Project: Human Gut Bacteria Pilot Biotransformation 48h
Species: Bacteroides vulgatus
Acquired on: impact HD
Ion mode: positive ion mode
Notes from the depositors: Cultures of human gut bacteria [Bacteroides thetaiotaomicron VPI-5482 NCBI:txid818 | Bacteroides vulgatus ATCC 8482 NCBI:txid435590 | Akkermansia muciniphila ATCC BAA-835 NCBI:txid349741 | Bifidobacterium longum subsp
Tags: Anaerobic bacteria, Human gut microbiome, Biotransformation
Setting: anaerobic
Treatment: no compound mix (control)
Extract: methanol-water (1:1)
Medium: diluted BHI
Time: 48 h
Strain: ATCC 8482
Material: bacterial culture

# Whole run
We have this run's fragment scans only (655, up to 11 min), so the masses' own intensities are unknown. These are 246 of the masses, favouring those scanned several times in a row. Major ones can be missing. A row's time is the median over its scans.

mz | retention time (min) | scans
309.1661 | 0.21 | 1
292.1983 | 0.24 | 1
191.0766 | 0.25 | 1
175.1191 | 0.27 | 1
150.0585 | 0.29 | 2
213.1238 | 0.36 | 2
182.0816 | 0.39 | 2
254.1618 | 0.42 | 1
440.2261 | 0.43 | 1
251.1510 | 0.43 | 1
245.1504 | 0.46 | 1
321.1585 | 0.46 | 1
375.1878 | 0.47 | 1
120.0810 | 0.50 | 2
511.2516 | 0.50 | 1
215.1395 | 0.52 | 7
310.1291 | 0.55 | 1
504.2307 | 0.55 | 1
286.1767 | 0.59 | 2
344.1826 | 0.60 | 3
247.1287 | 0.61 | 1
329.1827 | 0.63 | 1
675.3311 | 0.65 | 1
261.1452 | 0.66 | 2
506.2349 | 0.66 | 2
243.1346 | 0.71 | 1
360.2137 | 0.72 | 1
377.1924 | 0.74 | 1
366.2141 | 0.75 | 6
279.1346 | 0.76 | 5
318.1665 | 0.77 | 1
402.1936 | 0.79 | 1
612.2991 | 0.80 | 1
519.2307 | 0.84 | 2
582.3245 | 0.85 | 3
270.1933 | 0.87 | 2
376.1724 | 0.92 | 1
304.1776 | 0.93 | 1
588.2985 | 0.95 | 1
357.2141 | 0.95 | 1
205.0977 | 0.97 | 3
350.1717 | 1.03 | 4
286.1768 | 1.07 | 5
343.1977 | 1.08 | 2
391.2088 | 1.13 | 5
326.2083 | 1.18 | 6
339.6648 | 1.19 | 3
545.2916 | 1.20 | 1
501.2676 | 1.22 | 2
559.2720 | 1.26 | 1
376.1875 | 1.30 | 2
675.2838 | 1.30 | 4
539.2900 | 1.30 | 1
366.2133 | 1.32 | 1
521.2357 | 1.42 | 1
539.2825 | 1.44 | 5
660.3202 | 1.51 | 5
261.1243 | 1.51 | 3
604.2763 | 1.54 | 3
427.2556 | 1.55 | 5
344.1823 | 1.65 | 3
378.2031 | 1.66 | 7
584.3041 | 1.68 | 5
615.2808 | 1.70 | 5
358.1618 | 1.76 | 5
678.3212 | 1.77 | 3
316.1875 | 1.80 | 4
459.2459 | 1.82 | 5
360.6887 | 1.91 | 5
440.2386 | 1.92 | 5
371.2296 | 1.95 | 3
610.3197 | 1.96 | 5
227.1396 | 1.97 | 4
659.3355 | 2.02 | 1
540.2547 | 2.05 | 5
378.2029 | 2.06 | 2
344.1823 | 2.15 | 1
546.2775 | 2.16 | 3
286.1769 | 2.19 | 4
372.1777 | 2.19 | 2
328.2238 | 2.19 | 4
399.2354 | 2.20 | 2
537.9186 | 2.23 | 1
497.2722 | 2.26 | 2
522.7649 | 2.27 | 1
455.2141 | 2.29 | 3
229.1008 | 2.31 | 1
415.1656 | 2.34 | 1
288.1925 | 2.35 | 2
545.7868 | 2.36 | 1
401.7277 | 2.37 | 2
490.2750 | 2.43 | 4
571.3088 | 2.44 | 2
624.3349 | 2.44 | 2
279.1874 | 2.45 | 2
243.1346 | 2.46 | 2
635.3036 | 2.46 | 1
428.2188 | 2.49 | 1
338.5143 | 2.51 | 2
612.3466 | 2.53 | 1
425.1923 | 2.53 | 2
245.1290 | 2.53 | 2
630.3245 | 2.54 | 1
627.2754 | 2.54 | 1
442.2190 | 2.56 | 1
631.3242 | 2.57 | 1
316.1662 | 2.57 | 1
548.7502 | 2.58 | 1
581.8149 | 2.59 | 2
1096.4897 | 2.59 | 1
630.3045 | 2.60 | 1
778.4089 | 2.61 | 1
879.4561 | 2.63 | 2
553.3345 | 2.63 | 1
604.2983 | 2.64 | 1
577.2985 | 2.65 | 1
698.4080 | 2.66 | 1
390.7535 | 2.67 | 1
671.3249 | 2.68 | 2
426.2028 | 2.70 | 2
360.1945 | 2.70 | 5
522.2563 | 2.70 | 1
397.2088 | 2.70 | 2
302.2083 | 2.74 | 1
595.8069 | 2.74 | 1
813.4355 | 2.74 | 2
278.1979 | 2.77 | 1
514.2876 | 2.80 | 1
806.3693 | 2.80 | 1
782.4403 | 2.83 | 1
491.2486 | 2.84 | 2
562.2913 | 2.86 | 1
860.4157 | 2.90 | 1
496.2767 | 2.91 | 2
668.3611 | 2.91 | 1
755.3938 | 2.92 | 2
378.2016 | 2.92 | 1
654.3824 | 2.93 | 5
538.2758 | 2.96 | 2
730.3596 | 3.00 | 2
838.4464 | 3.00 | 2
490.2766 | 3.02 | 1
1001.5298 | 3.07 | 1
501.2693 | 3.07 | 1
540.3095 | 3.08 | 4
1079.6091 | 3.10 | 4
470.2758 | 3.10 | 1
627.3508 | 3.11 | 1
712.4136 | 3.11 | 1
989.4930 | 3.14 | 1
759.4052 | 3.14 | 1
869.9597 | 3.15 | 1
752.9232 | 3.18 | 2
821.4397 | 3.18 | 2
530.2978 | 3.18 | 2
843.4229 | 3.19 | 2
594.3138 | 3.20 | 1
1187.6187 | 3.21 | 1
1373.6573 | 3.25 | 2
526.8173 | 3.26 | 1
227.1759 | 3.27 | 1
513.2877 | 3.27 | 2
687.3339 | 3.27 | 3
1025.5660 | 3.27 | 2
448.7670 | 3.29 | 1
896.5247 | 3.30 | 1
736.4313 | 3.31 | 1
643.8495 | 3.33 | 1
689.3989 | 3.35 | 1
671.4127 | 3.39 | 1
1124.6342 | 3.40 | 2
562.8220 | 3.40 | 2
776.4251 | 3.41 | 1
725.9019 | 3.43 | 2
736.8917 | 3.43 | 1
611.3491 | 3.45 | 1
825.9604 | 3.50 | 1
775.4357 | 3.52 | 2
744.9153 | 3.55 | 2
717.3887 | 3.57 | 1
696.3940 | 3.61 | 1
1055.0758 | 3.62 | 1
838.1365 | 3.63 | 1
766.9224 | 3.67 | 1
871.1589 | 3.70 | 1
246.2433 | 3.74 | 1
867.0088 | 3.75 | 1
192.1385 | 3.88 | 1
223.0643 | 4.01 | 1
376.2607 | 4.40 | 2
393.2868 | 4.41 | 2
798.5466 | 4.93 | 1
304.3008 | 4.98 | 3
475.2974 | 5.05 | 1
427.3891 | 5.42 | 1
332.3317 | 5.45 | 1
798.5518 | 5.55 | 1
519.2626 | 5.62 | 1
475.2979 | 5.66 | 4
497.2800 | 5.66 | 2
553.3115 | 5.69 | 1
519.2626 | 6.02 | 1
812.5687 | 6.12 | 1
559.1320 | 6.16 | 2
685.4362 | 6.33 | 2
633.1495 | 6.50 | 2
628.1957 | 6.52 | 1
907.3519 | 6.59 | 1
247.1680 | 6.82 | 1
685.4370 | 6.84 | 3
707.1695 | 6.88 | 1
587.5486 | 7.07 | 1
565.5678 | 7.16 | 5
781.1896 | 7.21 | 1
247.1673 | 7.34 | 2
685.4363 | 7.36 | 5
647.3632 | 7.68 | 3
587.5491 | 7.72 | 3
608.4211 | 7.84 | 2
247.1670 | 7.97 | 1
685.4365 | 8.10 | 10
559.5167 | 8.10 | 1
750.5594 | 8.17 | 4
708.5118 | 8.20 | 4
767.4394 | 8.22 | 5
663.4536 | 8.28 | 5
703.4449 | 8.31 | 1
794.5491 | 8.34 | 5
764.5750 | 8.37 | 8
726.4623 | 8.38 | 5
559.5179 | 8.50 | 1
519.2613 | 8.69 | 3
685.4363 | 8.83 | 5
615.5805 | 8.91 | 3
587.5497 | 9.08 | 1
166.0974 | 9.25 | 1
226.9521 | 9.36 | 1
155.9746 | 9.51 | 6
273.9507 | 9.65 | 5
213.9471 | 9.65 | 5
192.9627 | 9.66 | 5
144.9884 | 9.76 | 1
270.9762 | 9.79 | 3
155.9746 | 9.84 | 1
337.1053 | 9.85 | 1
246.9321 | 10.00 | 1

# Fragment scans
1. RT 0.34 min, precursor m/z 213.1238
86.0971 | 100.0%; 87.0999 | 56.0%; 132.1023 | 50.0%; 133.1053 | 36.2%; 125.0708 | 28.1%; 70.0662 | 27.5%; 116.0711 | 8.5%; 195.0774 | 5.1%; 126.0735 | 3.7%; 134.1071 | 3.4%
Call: [M+H]+ of C10H16N2O3; a weak lead is Pro-Pro, O=C(O)C1CCCN1C(=O)C1CCCN1 or something close to it. Confidence 0.54.
Peak formulas, by exact mass:
  132.1023 = C6H14NO2+
  125.0708 = C6H9N2O+
  116.0711 = C5H10NO2+
  86.0971 = C5H12N+
  70.0662 = C4H8N+

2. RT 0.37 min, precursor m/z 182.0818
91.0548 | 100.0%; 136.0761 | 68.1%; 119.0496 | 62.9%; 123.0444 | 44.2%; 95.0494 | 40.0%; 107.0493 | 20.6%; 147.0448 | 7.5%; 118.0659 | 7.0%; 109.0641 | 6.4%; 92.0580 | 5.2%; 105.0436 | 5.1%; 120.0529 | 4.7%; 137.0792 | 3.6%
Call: C9H11NO3, seen as [M+H]+. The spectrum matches Tyrosine, NC(Cc1ccc(O)cc1)C(=O)O (MSI level 2).
Peak formulas, by exact mass:
  147.0448 = C9H7O2+
  136.0761 = C8H10NO+ tyrosine immonium
  123.0444 = C7H7O2+
  119.0496 = C8H7O+
  118.0659 = C8H8N+
  109.0641 = C7H9O+ (*Cc1ccc(O)cc1)
  107.0493 = C7H7O+ hydroxybenzyl
  95.0494 = C6H7O+ (*c1ccc(O)cc1)
  91.0548 = C7H7+ benzyl/tropylium

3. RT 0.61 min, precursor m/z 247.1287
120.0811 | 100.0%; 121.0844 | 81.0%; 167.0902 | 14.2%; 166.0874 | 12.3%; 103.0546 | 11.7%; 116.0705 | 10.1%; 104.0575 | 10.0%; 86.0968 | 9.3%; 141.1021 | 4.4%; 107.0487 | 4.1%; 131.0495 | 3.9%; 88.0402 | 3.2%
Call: [M+H]+ of C10H18N2O5; a weak lead is aspartylleucine, CC(C)CC(NC(=O)C(N)CC(=O)O)C(=O)O or something close to it. Confidence 0.52.
Possible structures for C10H18N2O5 [M+H]+ (probability):
  aspartylleucine, CC(C)CC(NC(=O)C(N)CC(=O)O)C(=O)O (24%)
  none of these (76%)
Peak formulas, by exact mass:
  166.0874 = C9H12NO2+
  141.1021 = C7H13N2O+
  120.0811 = C8H10N+
  116.0705 = C5H10NO2+
  107.0487 = C7H7O+
  103.0546 = C8H7+
  86.0968 = C5H12N+

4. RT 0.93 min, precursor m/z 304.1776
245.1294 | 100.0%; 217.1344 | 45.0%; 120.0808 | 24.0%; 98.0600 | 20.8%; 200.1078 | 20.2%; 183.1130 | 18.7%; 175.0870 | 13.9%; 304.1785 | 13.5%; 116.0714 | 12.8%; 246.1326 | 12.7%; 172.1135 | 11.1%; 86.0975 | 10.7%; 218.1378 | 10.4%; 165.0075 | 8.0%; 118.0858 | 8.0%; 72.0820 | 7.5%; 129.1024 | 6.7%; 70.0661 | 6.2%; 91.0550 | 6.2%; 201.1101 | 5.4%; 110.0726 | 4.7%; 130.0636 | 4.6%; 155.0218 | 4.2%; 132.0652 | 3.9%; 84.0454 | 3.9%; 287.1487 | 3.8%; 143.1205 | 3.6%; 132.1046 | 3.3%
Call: Likely N=C(N)NCCCC1NC(=O)C(Cc2ccccc2)NC1=O or a close isomer (C15H21N5O2, [M+H]+). Confidence 0.72. Class: Carboxylic acids and derivatives.
Peak formulas, by exact mass:
  304.1785 = C15H22N5O2+ (precursor)
  245.1294 = C14H17N2O2+
  217.1344 = C13H17N2O+
  200.1078 = C13H14NO+
  183.1130 = C9H15N2O2+
  175.0870 = C10H11N2O+
  172.1135 = C12H14N+
  129.1024 = C6H13N2O+
  120.0808 = C8H10N+
  118.0858 = C5H12NO2+
  116.0714 = C5H10NO2+
  98.0600 = C5H8NO+
  91.0550 = C7H7+
  86.0975 = C5H12N+
  72.0820 = C4H10N+
  70.0661 = C4H8N+

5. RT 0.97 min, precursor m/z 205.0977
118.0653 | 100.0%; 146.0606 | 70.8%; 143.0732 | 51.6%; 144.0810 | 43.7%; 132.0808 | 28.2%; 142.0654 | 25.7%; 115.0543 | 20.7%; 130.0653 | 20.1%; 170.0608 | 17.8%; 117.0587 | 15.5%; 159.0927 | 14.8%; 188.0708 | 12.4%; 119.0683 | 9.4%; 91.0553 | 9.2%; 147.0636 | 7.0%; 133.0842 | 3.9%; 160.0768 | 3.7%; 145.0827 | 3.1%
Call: Level 2: Tryptophan | C11H12N2O2 | [M+H]+ | NC(Cc1c[nH]c2ccccc12)C(=O)O.
Peak formulas, by exact mass:
  188.0708 = C11H10NO2+
  170.0608 = C11H8NO+
  159.0927 = C10H11N2+ tryptophan immonium
  146.0606 = C9H8NO+
  144.0810 = C10H10N+
  143.0732 = C10H9N+•
  142.0654 = C10H8N+
  132.0808 = C9H10N+ (*Cc1c[nH]c2ccccc12)
  130.0653 = C9H8N+ indolylmethyl (quinolinium)
  118.0653 = C8H8N+ (*c1c[nH]c2ccccc12)
  115.0543 = C9H7+
  91.0553 = C7H7+

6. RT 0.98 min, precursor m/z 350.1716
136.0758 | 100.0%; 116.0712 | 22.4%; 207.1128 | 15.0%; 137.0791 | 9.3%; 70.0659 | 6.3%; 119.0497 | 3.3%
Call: [M+H]+ of C17H23N3O5; a weak lead is Ala-Tyr-Pro, CC(N)C(=O)NC(Cc1ccc(O)cc1)C(=O)N1CCCC1C(=O)O or something close to it. Confidence 0.52.
Possible structures for C17H23N3O5 [M+H]+ (probability):
  Ala-Tyr-Pro, CC(N)C(=O)NC(Cc1ccc(O)cc1)C(=O)N1CCCC1C(=O)O (27%)
  Tyr-Ala-Pro, CC(NC(=O)C(N)Cc1ccc(O)cc1)C(=O)N1CCCC1C(=O)O (14%)
  none of these (59%)
Peak formulas, by exact mass:
  207.1128 = C11H15N2O2+
  136.0758 = C8H10NO+
  116.0712 = C5H10NO2+
  70.0659 = C4H8N+

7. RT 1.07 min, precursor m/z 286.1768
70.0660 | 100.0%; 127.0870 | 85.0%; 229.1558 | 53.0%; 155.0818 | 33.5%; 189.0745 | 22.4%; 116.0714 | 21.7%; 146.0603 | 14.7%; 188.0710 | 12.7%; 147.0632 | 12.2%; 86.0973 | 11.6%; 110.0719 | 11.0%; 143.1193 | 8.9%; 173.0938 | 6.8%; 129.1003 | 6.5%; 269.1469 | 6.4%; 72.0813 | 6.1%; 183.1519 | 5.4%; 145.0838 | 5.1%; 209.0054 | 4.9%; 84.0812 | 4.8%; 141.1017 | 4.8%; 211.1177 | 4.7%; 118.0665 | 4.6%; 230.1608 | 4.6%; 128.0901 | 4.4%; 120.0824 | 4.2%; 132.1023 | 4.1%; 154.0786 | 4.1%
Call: [M+H]+ of C13H23N3O4; a weak lead is Gly-Pro-Ile, CCC(C)C(NC(=O)C1CCCN1C(=O)CN)C(=O)O or something close to it. Confidence 0.51.
Possible structures for C13H23N3O4 [M+H]+ (probability):
  Gly-Pro-Ile, CCC(C)C(NC(=O)C1CCCN1C(=O)CN)C(=O)O (20%)
  none of these (80%)
Peak formulas, by exact mass:
  229.1558 = C11H21N2O3+
  155.0818 = C7H11N2O2+
  146.0603 = C9H8NO+
  141.1017 = C7H13N2O+
  132.1023 = C6H14NO2+
  127.0870 = C6H11N2O+
  116.0714 = C5H10NO2+
  110.0719 = C5H8N3+
  86.0973 = C5H12N+
  84.0812 = C5H10N+
  72.0813 = C4H10N+
  70.0660 = C4H8N+

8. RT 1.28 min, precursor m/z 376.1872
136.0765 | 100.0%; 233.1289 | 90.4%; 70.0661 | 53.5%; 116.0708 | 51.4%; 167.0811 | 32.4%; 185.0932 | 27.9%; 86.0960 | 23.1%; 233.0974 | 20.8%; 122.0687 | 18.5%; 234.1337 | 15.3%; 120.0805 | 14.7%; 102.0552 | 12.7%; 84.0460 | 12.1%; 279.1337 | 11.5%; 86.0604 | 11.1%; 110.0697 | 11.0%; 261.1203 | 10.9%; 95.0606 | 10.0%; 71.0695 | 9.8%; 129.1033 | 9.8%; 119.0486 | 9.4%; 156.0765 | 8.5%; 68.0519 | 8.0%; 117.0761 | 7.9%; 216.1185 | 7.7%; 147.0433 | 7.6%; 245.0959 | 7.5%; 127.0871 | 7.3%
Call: [M+H]+ of C19H25N3O5; a weak lead is Pro-Tyr-Pro, O=C(NC(Cc1ccc(O)cc1)C(=O)N1CCCC1C(=O)O)C1CCCN1 or something close to it. A better scan would help confirm this. Confidence 0.51.
Possible structures for C19H25N3O5 [M+H]+ (probability):
  Pro-Tyr-Pro, O=C(NC(Cc1ccc(O)cc1)C(=O)N1CCCC1C(=O)O)C1CCCN1 (23%)
  Tyr-Pro-Pro, NC(Cc1ccc(O)cc1)C(=O)N1CCCC1C(=O)N1CCCC1C(=O)O (3%)
  none of these (74%)
Peak formulas, by exact mass:
  279.1337 = C14H19N2O4+
  245.0959 = C18H13O+
  233.1289 = C13H17N2O2+
  233.0974 = C17H13O+
  185.0932 = C8H13N2O3+
  167.0811 = C8H11N2O2+
  156.0765 = C6H10N3O2+
  136.0765 = C8H10NO+
  129.1033 = C6H13N2O+
  127.0871 = C6H11N2O+
  120.0805 = C8H10N+
  119.0486 = C8H7O+
  116.0708 = C5H10NO2+
  102.0552 = C4H8NO2+
  95.0606 = C5H7N2+
  86.0960 = C5H12N+
  86.0604 = C4H8NO+
  70.0661 = C4H8N+

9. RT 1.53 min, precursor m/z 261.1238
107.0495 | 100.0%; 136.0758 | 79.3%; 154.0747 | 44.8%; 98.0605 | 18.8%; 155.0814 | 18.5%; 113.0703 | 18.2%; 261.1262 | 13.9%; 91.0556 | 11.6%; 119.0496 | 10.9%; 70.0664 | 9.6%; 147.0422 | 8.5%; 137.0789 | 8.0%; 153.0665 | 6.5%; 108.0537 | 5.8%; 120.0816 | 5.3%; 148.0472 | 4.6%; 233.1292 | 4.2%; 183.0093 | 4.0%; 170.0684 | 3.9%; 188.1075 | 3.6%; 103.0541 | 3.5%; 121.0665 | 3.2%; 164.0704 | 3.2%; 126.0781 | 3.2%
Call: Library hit: cyclo(tyrosyl-prolyl); C14H16N2O3; [M+H]+; O=C1C(Cc2ccc(O)cc2)N=C(O)C2CCCN12.
Peak formulas, by exact mass:
  261.1262 = C14H17N2O3+ (precursor)
  233.1292 = C13H17N2O2+
  188.1075 = C12H14NO+
  155.0814 = C7H11N2O2+ (*C1N=C(O)C2CCCN2C1=O)
  154.0747 = C7H10N2O2+•
  153.0665 = C7H9N2O2+ (*C1N=C(O)C2CCCN2C1=O)
  136.0758 = C8H10NO+ tyrosine immonium
  119.0496 = C8H7O+
  113.0703 = C5H9N2O+
  107.0495 = C7H7O+ hydroxybenzyl
  98.0605 = C5H8NO+

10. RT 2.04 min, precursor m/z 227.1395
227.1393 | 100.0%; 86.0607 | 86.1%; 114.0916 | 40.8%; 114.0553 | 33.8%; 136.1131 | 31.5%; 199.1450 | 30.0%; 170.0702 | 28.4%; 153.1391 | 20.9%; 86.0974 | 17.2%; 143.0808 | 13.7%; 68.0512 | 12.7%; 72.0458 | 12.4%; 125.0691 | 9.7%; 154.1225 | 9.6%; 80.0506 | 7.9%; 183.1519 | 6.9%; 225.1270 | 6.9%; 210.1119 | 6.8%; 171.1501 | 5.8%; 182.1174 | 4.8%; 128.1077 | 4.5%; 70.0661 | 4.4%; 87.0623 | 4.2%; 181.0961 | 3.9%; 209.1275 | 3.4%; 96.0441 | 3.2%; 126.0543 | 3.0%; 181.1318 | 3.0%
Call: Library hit: cyclo(L-Leu-L-4-Hyp); C11H18N2O3; [M+H]+; C1C(O)CN2C(=O)C(CC(C)C)NC(=O)C12. Regioisomers cannot be ruled out by MS2.
Peak formulas, by exact mass:
  227.1393 = C11H19N2O3+ (precursor)
  210.1119 = C11H16NO3+
  199.1450 = C10H19N2O2+
  182.1174 = C10H16NO2+
  171.1501 = C9H19N2O+
  154.1225 = C9H16NO+
  153.1391 = C9H17N2+
  136.1131 = C9H14N+
  128.1077 = C7H14NO+
  114.0916 = C6H12NO+
  114.0553 = C5H8NO2+
  96.0441 = C5H6NO+
  86.0974 = C5H12N+
  86.0607 = C4H8NO+
  80.0506 = C5H6N+
  70.0661 = C4H8N+

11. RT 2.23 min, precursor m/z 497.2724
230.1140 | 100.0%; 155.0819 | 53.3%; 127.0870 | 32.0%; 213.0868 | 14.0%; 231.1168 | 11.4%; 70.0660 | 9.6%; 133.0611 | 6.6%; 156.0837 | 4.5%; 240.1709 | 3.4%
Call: [M+H]+ of C22H36N6O7; a weak lead is CCC(C)C(NC(=O)C1CCCN1C(=O)CN)C(=O)N1CCCC1C(=O)NC(CC(N)=O)C(=O)O or something close to it. Confidence 0.52.
Peak formulas, by exact mass:
  230.1140 = C9H16N3O4+
  213.0868 = C9H13N2O4+
  155.0819 = C7H11N2O2+
  133.0611 = C4H9N2O3+
  127.0870 = C6H11N2O+
  70.0660 = C4H8N+

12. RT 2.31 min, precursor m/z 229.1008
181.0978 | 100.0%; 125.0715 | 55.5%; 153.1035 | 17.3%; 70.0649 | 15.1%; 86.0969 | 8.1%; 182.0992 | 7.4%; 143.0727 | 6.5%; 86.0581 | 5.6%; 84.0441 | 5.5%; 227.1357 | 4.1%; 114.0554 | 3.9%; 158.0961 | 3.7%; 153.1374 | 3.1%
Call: [M+H]+ of C10H16N2O2S; a weak lead is cyclo(methionylpropyl), CSCCC1NC(=O)C2CCCN2C1=O or something close to it. Confidence 0.58.
Peak formulas, by exact mass:
  181.0978 = C9H13N2O2+
  153.1035 = C8H13N2O+
  125.0715 = C6H9N2O+
  86.0969 = C5H12N+
  84.0441 = C4H6NO+
  70.0649 = C4H8N+

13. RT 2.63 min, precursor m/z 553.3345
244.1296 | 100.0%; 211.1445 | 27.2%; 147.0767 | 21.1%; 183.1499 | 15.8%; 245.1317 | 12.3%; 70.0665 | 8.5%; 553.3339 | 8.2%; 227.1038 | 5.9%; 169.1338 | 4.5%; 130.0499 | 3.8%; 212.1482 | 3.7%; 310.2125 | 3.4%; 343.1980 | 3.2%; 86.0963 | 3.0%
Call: [M+H]+ of C26H44N6O7; a weak lead is CC(C)CC(N)C(=O)N1CCCC1C(=O)NC(C(=O)N1CCCC1C(=O)NC(CCC(N)=O)C(=O)O)C(C)C or something close to it. Confidence 0.54.
Peak formulas, by exact mass:
  553.3339 = C26H45N6O7+ (precursor)
  244.1296 = C10H18N3O4+
  211.1445 = C11H19N2O2+
  183.1499 = C10H19N2O+
  169.1338 = C9H17N2O+
  147.0767 = C5H11N2O3+

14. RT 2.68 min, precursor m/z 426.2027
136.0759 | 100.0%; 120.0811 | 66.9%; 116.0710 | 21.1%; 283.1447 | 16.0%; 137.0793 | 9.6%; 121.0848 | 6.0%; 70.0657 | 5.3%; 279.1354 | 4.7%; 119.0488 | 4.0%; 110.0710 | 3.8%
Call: Likely Phe-Tyr-Pro, NC(Cc1ccccc1)C(=O)NC(Cc1ccc(O)cc1)C(=O)N1CCCC1C(=O)O or a close isomer (C23H27N3O5, [M+H]+). Confidence 0.74. Class: Carboxylic acids and derivatives.
Peak formulas, by exact mass:
  283.1447 = C17H19N2O2+
  279.1354 = C14H19N2O4+
  136.0759 = C8H10NO+
  120.0811 = C8H10N+
  116.0710 = C5H10NO2+
  70.0657 = C4H8N+

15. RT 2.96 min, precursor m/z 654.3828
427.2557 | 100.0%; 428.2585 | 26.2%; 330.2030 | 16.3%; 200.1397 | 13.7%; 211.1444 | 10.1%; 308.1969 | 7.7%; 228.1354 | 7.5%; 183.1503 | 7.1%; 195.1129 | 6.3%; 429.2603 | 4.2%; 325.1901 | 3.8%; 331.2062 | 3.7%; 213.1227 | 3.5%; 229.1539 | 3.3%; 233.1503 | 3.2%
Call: [M+H]+ of C30H51N7O9; a weak lead is CCC(C)C(NC(=O)C(N)CC(N)=O)C(=O)N1CCCC1C(=O)N1CCCC1C(=O)NC(CC(C)C)C(=O)NC(C(=O)O)C(C)O or something close to it. Confidence 0.52. Class: Polypeptides.
Possible structures for C30H51N7O9 [M+H]+ (probability):
  CCC(C)C(NC(=O)C(N)CC(N)=O)C(=O)N1CCCC1C(=O)N1CCCC1C(=O)NC(CC(C)C)C(=O)NC(C(=O)O)C(C)O (37%)
  CC(C)CC(NC(=O)C1CCCN1C(=O)C1CCCN1C(=O)C(CC(C)C)NC(=O)C(N)CC(N)=O)C(=O)NC(C(=O)O)C(C)O (6%)
  none of these (57%)
Peak formulas, by exact mass:
  427.2557 = C20H35N4O6+
  308.1969 = C16H26N3O3+
  228.1354 = C10H18N3O3+
  211.1444 = C11H19N2O2+
  200.1397 = C9H18N3O2+
  195.1129 = C10H15N2O2+
  183.1503 = C10H19N2O+

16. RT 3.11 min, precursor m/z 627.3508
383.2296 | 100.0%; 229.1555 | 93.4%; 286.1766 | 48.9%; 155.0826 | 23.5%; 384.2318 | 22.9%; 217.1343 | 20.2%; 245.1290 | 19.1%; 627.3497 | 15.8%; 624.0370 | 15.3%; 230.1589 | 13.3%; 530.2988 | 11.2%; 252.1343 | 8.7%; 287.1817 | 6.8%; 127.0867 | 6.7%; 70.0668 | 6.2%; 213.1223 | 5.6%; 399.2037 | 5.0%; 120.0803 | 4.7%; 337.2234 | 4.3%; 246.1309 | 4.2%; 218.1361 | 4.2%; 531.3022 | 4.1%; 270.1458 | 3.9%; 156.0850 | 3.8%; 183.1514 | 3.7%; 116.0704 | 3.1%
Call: Likely Isoleucine, L-prolyl-phenylalanyl-prolylglycyl-prolyl-, CCC(C)C(NC(=O)C1CCCN1C(=O)CNC(=O)C1CCCN1C(=O)C(Cc1ccccc1)NC(=O)C1CCCN1)C(=O)O or a close isomer (C32H46N6O7, [M+H]+). Confidence 0.70. Class: Polypeptides.
Peak formulas, by exact mass:
  627.3497 = C32H47N6O7+ (precursor)
  530.2988 = C27H40N5O6+
  399.2037 = C21H27N4O4+
  383.2296 = C18H31N4O5+
  286.1766 = C13H24N3O4+
  252.1343 = C12H18N3O3+
  245.1290 = C14H17N2O2+
  229.1555 = C11H21N2O3+
  217.1343 = C13H17N2O+
  155.0826 = C7H11N2O2+
  127.0867 = C6H11N2O+
  120.0803 = C8H10N+

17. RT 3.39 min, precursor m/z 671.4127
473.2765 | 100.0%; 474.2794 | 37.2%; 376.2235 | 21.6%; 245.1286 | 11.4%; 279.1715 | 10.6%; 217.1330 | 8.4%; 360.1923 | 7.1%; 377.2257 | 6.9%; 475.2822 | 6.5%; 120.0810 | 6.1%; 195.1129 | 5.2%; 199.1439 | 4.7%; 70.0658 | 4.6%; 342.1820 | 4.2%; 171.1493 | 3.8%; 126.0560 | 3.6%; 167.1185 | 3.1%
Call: [M+H]+ of C35H54N6O7; a weak lead is CC(C)CC(NC(=O)C(Cc1ccccc1)NC(=O)C1CCCN1C(=O)C1CCCN1C(=O)C(NC(=O)C(N)C(C)C)C(C)C)C(=O)O or something close to it. Confidence 0.58.
Peak formulas, by exact mass:
  473.2765 = C25H37N4O5+
  376.2235 = C20H30N3O4+
  360.1923 = C19H26N3O4+
  342.1820 = C19H24N3O3+
  279.1715 = C15H23N2O3+
  245.1286 = C14H17N2O2+
  199.1439 = C10H19N2O2+
  195.1129 = C10H15N2O2+
  120.0810 = C8H10N+
  70.0658 = C4H8N+

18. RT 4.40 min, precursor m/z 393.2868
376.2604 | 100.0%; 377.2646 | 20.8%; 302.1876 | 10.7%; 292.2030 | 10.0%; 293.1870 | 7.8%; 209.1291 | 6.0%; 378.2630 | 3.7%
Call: [M+NH4]+ of C21H33N3O3; best candidate, uncertain: CC(C)(C)C(=O)Nc1cc(NC(=O)C(C)(C)C)cc(NC(=O)C(C)(C)C)c1. Confidence 0.67.
Possible structures for C21H33N3O3 [M+NH4]+ (probability):
  CC(C)(C)C(=O)Nc1cc(NC(=O)C(C)(C)C)cc(NC(=O)C(C)(C)C)c1 (67%)
  N-[3,5-bis(2-methylbutanoylamino)phenyl]-2-methylbutanamide, CCC(C)C(=O)Nc1cc(NC(=O)C(C)CC)cc(NC(=O)C(C)CC)c1 (5%)
  none of these (28%)
Peak formulas, by exact mass:
  376.2604 = C21H34N3O3+
  302.1876 = C19H26O3+•
  293.1870 = C16H25N2O3+
  292.2030 = C16H26N3O2+
  209.1291 = C11H17N2O2+

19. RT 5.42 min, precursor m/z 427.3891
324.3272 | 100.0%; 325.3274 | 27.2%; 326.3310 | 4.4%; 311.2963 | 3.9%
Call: [M+H]+ of C25H50N2O3; a weak lead is carboxymethyl-dimethyl-[3-(octadecanoylamino)propyl]azanium, CCCCCCCCCCCCCCCCCC(=O)NCCC[N+](C)(C)CC(=O)[O-] or something close to it. Confidence 0.69.
Peak formulas, by exact mass:
  324.3272 = C21H42NO+

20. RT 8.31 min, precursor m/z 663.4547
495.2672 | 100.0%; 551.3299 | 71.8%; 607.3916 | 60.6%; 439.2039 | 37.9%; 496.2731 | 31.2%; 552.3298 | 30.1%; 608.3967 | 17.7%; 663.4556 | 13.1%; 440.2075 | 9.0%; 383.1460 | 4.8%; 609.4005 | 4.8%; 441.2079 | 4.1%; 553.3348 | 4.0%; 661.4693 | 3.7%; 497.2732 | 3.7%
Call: Level 2: Tris(2,4-di-tert-butylphenyl)phosphate | C42H63O4P | [M+H]+ | CC(C)(C)c1ccc(OP(=O)(Oc2ccc(C(C)(C)C)cc2C(C)(C)C)Oc2ccc(C(C)(C)C)cc2C(C)(C)C)c(C(C)(C)C)c1.
Peak formulas, by exact mass:
  663.4556 = C42H64O4P+ (precursor)
  607.3916 = C38H56O4P+
  551.3299 = C34H48O4P+
  495.2672 = C30H40O4P+
  439.2039 = C26H32O4P+

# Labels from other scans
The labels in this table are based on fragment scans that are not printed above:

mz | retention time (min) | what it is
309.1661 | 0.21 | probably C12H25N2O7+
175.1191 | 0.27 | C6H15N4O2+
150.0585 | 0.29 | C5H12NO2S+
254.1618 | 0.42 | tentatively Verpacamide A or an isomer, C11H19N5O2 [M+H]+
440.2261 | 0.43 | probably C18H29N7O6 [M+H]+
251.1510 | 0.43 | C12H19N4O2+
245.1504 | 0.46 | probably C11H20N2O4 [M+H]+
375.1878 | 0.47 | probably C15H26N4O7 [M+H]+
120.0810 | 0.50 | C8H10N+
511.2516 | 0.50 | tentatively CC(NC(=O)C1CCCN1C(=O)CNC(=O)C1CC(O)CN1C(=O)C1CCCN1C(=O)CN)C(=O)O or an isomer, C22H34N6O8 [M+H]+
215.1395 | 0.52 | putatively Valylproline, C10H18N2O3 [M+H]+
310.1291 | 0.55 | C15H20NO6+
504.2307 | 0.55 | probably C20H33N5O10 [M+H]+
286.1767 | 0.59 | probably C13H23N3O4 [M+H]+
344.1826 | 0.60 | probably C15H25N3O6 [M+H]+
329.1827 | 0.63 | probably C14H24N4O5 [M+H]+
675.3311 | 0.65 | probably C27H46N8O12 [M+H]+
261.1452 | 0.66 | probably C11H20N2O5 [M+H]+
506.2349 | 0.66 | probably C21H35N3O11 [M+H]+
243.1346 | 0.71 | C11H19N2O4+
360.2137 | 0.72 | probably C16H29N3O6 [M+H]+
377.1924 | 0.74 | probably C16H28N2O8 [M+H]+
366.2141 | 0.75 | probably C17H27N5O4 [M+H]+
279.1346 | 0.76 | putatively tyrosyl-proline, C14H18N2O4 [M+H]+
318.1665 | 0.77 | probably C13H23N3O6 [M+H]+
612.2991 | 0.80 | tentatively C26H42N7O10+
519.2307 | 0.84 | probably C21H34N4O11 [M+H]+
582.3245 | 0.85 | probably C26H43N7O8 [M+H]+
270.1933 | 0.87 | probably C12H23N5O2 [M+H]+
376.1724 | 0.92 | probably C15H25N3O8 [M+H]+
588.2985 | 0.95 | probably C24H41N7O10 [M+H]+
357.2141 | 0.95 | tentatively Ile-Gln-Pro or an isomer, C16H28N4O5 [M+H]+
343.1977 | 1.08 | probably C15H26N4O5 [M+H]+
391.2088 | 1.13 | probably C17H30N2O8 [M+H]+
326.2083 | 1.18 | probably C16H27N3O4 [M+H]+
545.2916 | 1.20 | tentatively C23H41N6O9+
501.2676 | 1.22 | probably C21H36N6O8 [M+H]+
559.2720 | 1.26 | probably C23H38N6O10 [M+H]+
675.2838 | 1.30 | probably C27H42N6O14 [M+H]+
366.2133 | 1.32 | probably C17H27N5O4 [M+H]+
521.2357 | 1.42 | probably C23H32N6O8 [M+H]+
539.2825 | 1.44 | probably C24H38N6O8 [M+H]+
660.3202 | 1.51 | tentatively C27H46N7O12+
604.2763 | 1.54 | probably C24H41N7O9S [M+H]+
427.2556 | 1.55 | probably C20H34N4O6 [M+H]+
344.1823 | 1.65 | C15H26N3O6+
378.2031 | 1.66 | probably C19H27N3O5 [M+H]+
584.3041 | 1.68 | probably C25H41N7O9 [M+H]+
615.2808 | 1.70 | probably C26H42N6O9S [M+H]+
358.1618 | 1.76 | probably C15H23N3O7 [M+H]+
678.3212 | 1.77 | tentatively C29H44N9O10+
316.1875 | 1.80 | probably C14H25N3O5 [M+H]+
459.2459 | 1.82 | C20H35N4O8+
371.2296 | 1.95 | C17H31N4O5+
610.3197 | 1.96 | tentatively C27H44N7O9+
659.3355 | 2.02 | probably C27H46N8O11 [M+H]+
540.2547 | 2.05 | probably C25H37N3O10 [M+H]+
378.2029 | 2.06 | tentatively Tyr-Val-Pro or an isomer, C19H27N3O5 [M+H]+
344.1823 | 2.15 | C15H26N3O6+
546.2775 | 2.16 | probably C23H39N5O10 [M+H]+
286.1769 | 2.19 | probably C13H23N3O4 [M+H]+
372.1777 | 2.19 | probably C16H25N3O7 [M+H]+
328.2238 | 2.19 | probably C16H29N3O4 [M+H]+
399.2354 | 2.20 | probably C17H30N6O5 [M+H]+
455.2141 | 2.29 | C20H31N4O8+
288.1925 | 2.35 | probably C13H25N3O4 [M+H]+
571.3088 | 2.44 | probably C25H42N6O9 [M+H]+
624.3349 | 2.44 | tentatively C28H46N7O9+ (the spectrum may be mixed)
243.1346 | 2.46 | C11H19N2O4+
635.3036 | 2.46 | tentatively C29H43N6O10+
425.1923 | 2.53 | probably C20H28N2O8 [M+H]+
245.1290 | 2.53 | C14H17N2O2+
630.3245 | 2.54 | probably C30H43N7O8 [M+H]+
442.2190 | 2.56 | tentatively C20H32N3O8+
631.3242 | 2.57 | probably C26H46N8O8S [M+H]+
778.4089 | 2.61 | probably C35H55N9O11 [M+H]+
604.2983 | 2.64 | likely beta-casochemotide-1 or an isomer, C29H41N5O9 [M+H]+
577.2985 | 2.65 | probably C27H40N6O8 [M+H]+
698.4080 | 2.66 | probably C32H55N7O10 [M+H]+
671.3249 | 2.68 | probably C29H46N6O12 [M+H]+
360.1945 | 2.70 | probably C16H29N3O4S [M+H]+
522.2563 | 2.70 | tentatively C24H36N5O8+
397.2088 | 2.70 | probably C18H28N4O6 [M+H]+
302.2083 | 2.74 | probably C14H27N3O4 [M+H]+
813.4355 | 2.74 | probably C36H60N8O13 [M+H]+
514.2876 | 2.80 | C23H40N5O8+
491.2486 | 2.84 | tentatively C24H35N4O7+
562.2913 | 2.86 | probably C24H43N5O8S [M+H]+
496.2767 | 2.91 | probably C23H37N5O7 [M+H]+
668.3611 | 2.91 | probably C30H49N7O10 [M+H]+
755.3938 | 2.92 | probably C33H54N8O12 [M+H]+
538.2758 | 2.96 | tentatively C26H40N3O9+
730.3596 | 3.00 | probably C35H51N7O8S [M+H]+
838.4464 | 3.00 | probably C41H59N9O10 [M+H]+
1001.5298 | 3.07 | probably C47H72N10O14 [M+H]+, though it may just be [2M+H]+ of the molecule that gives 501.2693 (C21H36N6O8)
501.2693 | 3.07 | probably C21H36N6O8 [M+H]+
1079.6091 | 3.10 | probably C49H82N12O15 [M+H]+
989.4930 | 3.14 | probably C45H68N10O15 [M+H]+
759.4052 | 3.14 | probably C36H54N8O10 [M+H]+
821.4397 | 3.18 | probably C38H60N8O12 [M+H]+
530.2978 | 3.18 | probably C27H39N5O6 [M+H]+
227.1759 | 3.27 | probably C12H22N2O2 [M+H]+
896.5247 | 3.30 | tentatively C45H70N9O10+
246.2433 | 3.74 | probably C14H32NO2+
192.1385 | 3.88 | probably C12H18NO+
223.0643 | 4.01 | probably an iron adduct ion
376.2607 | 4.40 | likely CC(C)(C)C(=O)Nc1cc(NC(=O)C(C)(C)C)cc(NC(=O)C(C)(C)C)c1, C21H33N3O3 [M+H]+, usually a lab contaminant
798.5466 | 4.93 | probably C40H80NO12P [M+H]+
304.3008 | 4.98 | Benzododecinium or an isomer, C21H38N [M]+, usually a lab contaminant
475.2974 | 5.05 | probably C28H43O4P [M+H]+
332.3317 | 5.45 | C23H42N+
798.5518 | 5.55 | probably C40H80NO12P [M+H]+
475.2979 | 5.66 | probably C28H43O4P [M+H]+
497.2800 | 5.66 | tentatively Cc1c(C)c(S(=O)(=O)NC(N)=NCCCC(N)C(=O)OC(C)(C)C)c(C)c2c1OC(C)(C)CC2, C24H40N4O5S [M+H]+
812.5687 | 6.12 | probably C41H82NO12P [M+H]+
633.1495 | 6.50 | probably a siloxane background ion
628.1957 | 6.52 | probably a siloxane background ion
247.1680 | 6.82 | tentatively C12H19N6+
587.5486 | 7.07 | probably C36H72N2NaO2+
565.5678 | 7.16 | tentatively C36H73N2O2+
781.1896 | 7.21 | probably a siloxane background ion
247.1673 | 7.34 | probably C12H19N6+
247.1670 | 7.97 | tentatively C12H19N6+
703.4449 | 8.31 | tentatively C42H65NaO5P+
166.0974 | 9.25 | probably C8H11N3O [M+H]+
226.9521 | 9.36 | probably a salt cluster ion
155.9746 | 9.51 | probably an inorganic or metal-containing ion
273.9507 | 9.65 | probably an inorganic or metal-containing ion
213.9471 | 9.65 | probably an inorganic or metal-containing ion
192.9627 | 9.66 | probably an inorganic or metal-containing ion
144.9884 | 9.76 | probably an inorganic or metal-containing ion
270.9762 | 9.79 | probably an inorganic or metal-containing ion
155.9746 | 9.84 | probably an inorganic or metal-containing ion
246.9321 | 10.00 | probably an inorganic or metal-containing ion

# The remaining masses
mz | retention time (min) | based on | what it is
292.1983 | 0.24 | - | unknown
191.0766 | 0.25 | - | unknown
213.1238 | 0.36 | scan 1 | tentatively Pro-Pro or an isomer, C10H16N2O3 [M+H]+
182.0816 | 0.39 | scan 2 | putatively Tyrosine, C9H11NO3 [M+H]+
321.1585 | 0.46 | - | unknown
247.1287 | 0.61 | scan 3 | tentatively aspartylleucine or an isomer, C10H18N2O5 [M+H]+
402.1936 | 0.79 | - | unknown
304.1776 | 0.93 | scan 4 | likely N=C(N)NCCCC1NC(=O)C(Cc2ccccc2)NC1=O or an isomer, C15H21N5O2 [M+H]+
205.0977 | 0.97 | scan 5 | putatively Tryptophan, C11H12N2O2 [M+H]+
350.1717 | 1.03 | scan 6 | tentatively Ala-Tyr-Pro or an isomer, C17H23N3O5 [M+H]+
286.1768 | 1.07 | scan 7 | tentatively Gly-Pro-Ile or an isomer, C13H23N3O4 [M+H]+
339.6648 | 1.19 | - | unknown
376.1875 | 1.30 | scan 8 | tentatively Pro-Tyr-Pro or an isomer, C19H25N3O5 [M+H]+
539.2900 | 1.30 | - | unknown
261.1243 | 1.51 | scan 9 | putatively cyclo(tyrosyl-prolyl), C14H16N2O3 [M+H]+
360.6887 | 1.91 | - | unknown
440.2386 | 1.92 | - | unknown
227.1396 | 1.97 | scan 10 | putatively cyclo(L-Leu-L-4-Hyp) or an isomer, C11H18N2O3 [M+H]+
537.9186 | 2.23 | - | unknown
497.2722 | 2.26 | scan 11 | tentatively CCC(C)C(NC(=O)C1CCCN1C(=O)CN)C(=O)N1CCCC1C(=O)NC(CC(N)=O)C(=O)O or an isomer, C22H36N6O7 [M+H]+
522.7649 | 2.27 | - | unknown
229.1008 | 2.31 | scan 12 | tentatively cyclo(methionylpropyl) or an isomer, C10H16N2O2S [M+H]+
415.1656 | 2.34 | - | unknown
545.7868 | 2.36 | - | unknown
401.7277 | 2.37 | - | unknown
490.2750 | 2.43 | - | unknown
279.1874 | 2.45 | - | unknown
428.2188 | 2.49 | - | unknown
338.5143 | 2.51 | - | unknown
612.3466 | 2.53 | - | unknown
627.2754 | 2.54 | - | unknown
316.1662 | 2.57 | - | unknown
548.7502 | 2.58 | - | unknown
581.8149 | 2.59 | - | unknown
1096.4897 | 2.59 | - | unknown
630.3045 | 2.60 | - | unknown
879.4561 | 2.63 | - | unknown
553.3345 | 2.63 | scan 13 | tentatively CC(C)CC(N)C(=O)N1CCCC1C(=O)NC(C(=O)N1CCCC1C(=O)NC(CCC(N)=O)C(=O)O)C(C)C or an isomer, C26H44N6O7 [M+H]+
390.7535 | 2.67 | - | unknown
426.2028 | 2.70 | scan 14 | likely Phe-Tyr-Pro or an isomer, C23H27N3O5 [M+H]+
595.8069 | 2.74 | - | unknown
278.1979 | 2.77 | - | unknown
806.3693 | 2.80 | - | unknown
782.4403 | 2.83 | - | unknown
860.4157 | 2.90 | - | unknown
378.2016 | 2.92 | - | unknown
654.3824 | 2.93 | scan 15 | tentatively CCC(C)C(NC(=O)C(N)CC(N)=O)C(=O)N1CCCC1C(=O)N1CCCC1C(=O)NC(CC(C)C)C(=O)NC(C(=O)O)C(C)O or an isomer, C30H51N7O9 [M+H]+
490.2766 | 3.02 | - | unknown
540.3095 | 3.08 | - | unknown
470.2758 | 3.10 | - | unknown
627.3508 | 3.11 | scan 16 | likely Isoleucine, L-prolyl-phenylalanyl-prolylglycyl-prolyl- or an isomer, C32H46N6O7 [M+H]+
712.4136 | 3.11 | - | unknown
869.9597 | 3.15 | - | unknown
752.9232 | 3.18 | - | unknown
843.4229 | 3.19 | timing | probably [M+Na]+ of the molecule that gives 821.4397 (C38H60N8O12)
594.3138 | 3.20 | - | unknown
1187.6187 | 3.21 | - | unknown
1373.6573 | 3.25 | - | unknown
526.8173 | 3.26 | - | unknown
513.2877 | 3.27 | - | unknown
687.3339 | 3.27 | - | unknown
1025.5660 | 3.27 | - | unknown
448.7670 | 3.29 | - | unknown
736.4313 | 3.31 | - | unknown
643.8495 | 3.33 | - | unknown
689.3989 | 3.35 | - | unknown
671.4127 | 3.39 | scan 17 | tentatively CC(C)CC(NC(=O)C(Cc1ccccc1)NC(=O)C1CCCN1C(=O)C1CCCN1C(=O)C(NC(=O)C(N)C(C)C)C(C)C)C(=O)O or an isomer, C35H54N6O7 [M+H]+
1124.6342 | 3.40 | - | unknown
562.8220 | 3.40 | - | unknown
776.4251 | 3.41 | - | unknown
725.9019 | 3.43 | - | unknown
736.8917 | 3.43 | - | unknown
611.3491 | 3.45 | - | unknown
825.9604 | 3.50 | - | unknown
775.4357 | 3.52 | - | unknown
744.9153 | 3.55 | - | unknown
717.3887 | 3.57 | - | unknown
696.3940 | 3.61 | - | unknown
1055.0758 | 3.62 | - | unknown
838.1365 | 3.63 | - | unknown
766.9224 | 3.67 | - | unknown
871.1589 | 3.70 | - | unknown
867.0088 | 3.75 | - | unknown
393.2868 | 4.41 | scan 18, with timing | probably [M+NH4]+ of the molecule that gives 376.2607 (C21H33N3O3), usually a lab contaminant
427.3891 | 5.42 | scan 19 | tentatively carboxymethyl-dimethyl-[3-(octadecanoylamino)propyl]azanium or an isomer, C25H50N2O3 [M+H]+, usually a lab contaminant
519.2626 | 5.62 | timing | probably [M+Na]+ of the molecule that gives 497.2800 (C24H40N4O5S)
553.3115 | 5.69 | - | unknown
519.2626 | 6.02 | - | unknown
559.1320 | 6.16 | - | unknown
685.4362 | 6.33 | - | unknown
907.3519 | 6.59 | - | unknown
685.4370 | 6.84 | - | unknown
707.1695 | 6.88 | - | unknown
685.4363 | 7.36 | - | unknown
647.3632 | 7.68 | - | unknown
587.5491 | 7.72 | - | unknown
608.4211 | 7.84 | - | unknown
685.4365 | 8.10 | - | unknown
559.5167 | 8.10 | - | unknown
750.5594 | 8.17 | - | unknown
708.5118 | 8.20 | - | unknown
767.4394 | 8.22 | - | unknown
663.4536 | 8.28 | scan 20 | putatively Tris(2,4-di-tert-butylphenyl)phosphate, C42H63O4P [M+H]+, usually a lab contaminant
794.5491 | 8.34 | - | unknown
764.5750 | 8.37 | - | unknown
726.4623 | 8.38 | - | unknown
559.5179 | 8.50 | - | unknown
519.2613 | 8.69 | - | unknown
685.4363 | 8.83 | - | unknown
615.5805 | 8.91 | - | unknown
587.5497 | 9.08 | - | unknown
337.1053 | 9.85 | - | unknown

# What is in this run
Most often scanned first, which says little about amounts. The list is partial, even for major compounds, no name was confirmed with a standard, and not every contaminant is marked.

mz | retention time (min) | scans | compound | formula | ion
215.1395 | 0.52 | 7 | putatively Valylproline | C10H18N2O3 | [M+H]+
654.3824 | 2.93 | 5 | tentatively CCC(C)C(NC(=O)C(N)CC(N)=O)C(=O)N1CCCC1C(=O)N1CCCC1C(=O)NC(CC(C)C)C(=O)NC(C(=O)O)C(C)O or an isomer | C30H51N7O9 | [M+H]+
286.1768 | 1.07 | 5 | tentatively Gly-Pro-Ile or an isomer | C13H23N3O4 | [M+H]+
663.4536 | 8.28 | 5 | putatively Tris(2,4-di-tert-butylphenyl)phosphate, usually a lab contaminant | C42H63O4P | [M+H]+
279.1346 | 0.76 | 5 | putatively tyrosyl-proline | C14H18N2O4 | [M+H]+
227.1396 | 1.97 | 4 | putatively cyclo(L-Leu-L-4-Hyp) or an isomer | C11H18N2O3 | [M+H]+
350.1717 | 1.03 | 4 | tentatively Ala-Tyr-Pro or an isomer | C17H23N3O5 | [M+H]+
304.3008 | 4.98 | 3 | Benzododecinium or an isomer, usually a lab contaminant | C21H38N | [M]+
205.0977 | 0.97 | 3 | putatively Tryptophan | C11H12N2O2 | [M+H]+
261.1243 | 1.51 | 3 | putatively cyclo(tyrosyl-prolyl) | C14H16N2O3 | [M+H]+
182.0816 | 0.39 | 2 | putatively Tyrosine | C9H11NO3 | [M+H]+
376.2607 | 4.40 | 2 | likely CC(C)(C)C(=O)Nc1cc(NC(=O)C(C)(C)C)cc(NC(=O)C(C)(C)C)c1, usually a lab contaminant | C21H33N3O3 | [M+H]+
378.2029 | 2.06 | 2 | tentatively Tyr-Val-Pro or an isomer | C19H27N3O5 | [M+H]+
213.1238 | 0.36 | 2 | tentatively Pro-Pro or an isomer | C10H16N2O3 | [M+H]+
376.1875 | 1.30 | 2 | tentatively Pro-Tyr-Pro or an isomer | C19H25N3O5 | [M+H]+
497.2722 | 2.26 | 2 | tentatively CCC(C)C(NC(=O)C1CCCN1C(=O)CN)C(=O)N1CCCC1C(=O)NC(CC(N)=O)C(=O)O or an isomer | C22H36N6O7 | [M+H]+
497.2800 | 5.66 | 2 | tentatively Cc1c(C)c(S(=O)(=O)NC(N)=NCCCC(N)C(=O)OC(C)(C)C)c(C)c2c1OC(C)(C)CC2 | C24H40N4O5S | [M+H]+
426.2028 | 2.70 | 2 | likely Phe-Tyr-Pro or an isomer | C23H27N3O5 | [M+H]+
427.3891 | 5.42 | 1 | tentatively carboxymethyl-dimethyl-[3-(octadecanoylamino)propyl]azanium or an isomer, usually a lab contaminant | C25H50N2O3 | [M+H]+
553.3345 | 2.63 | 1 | tentatively CC(C)CC(N)C(=O)N1CCCC1C(=O)NC(C(=O)N1CCCC1C(=O)NC(CCC(N)=O)C(=O)O)C(C)C or an isomer | C26H44N6O7 | [M+H]+
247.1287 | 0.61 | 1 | tentatively aspartylleucine or an isomer | C10H18N2O5 | [M+H]+
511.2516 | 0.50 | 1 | tentatively CC(NC(=O)C1CCCN1C(=O)CNC(=O)C1CC(O)CN1C(=O)C1CCCN1C(=O)CN)C(=O)O or an isomer | C22H34N6O8 | [M+H]+
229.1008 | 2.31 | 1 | tentatively cyclo(methionylpropyl) or an isomer | C10H16N2O2S | [M+H]+
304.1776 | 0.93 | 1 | likely N=C(N)NCCCC1NC(=O)C(Cc2ccccc2)NC1=O or an isomer | C15H21N5O2 | [M+H]+
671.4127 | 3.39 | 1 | tentatively CC(C)CC(NC(=O)C(Cc1ccccc1)NC(=O)C1CCCN1C(=O)C1CCCN1C(=O)C(NC(=O)C(N)C(C)C)C(C)C)C(=O)O or an isomer | C35H54N6O7 | [M+H]+
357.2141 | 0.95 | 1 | tentatively Ile-Gln-Pro or an isomer | C16H28N4O5 | [M+H]+
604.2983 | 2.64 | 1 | likely beta-casochemotide-1 or an isomer | C29H41N5O9 | [M+H]+
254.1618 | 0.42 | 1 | tentatively Verpacamide A or an isomer | C11H19N5O2 | [M+H]+
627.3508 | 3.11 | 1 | likely Isoleucine, L-prolyl-phenylalanyl-prolylglycyl-prolyl- or an isomer | C32H46N6O7 | [M+H]+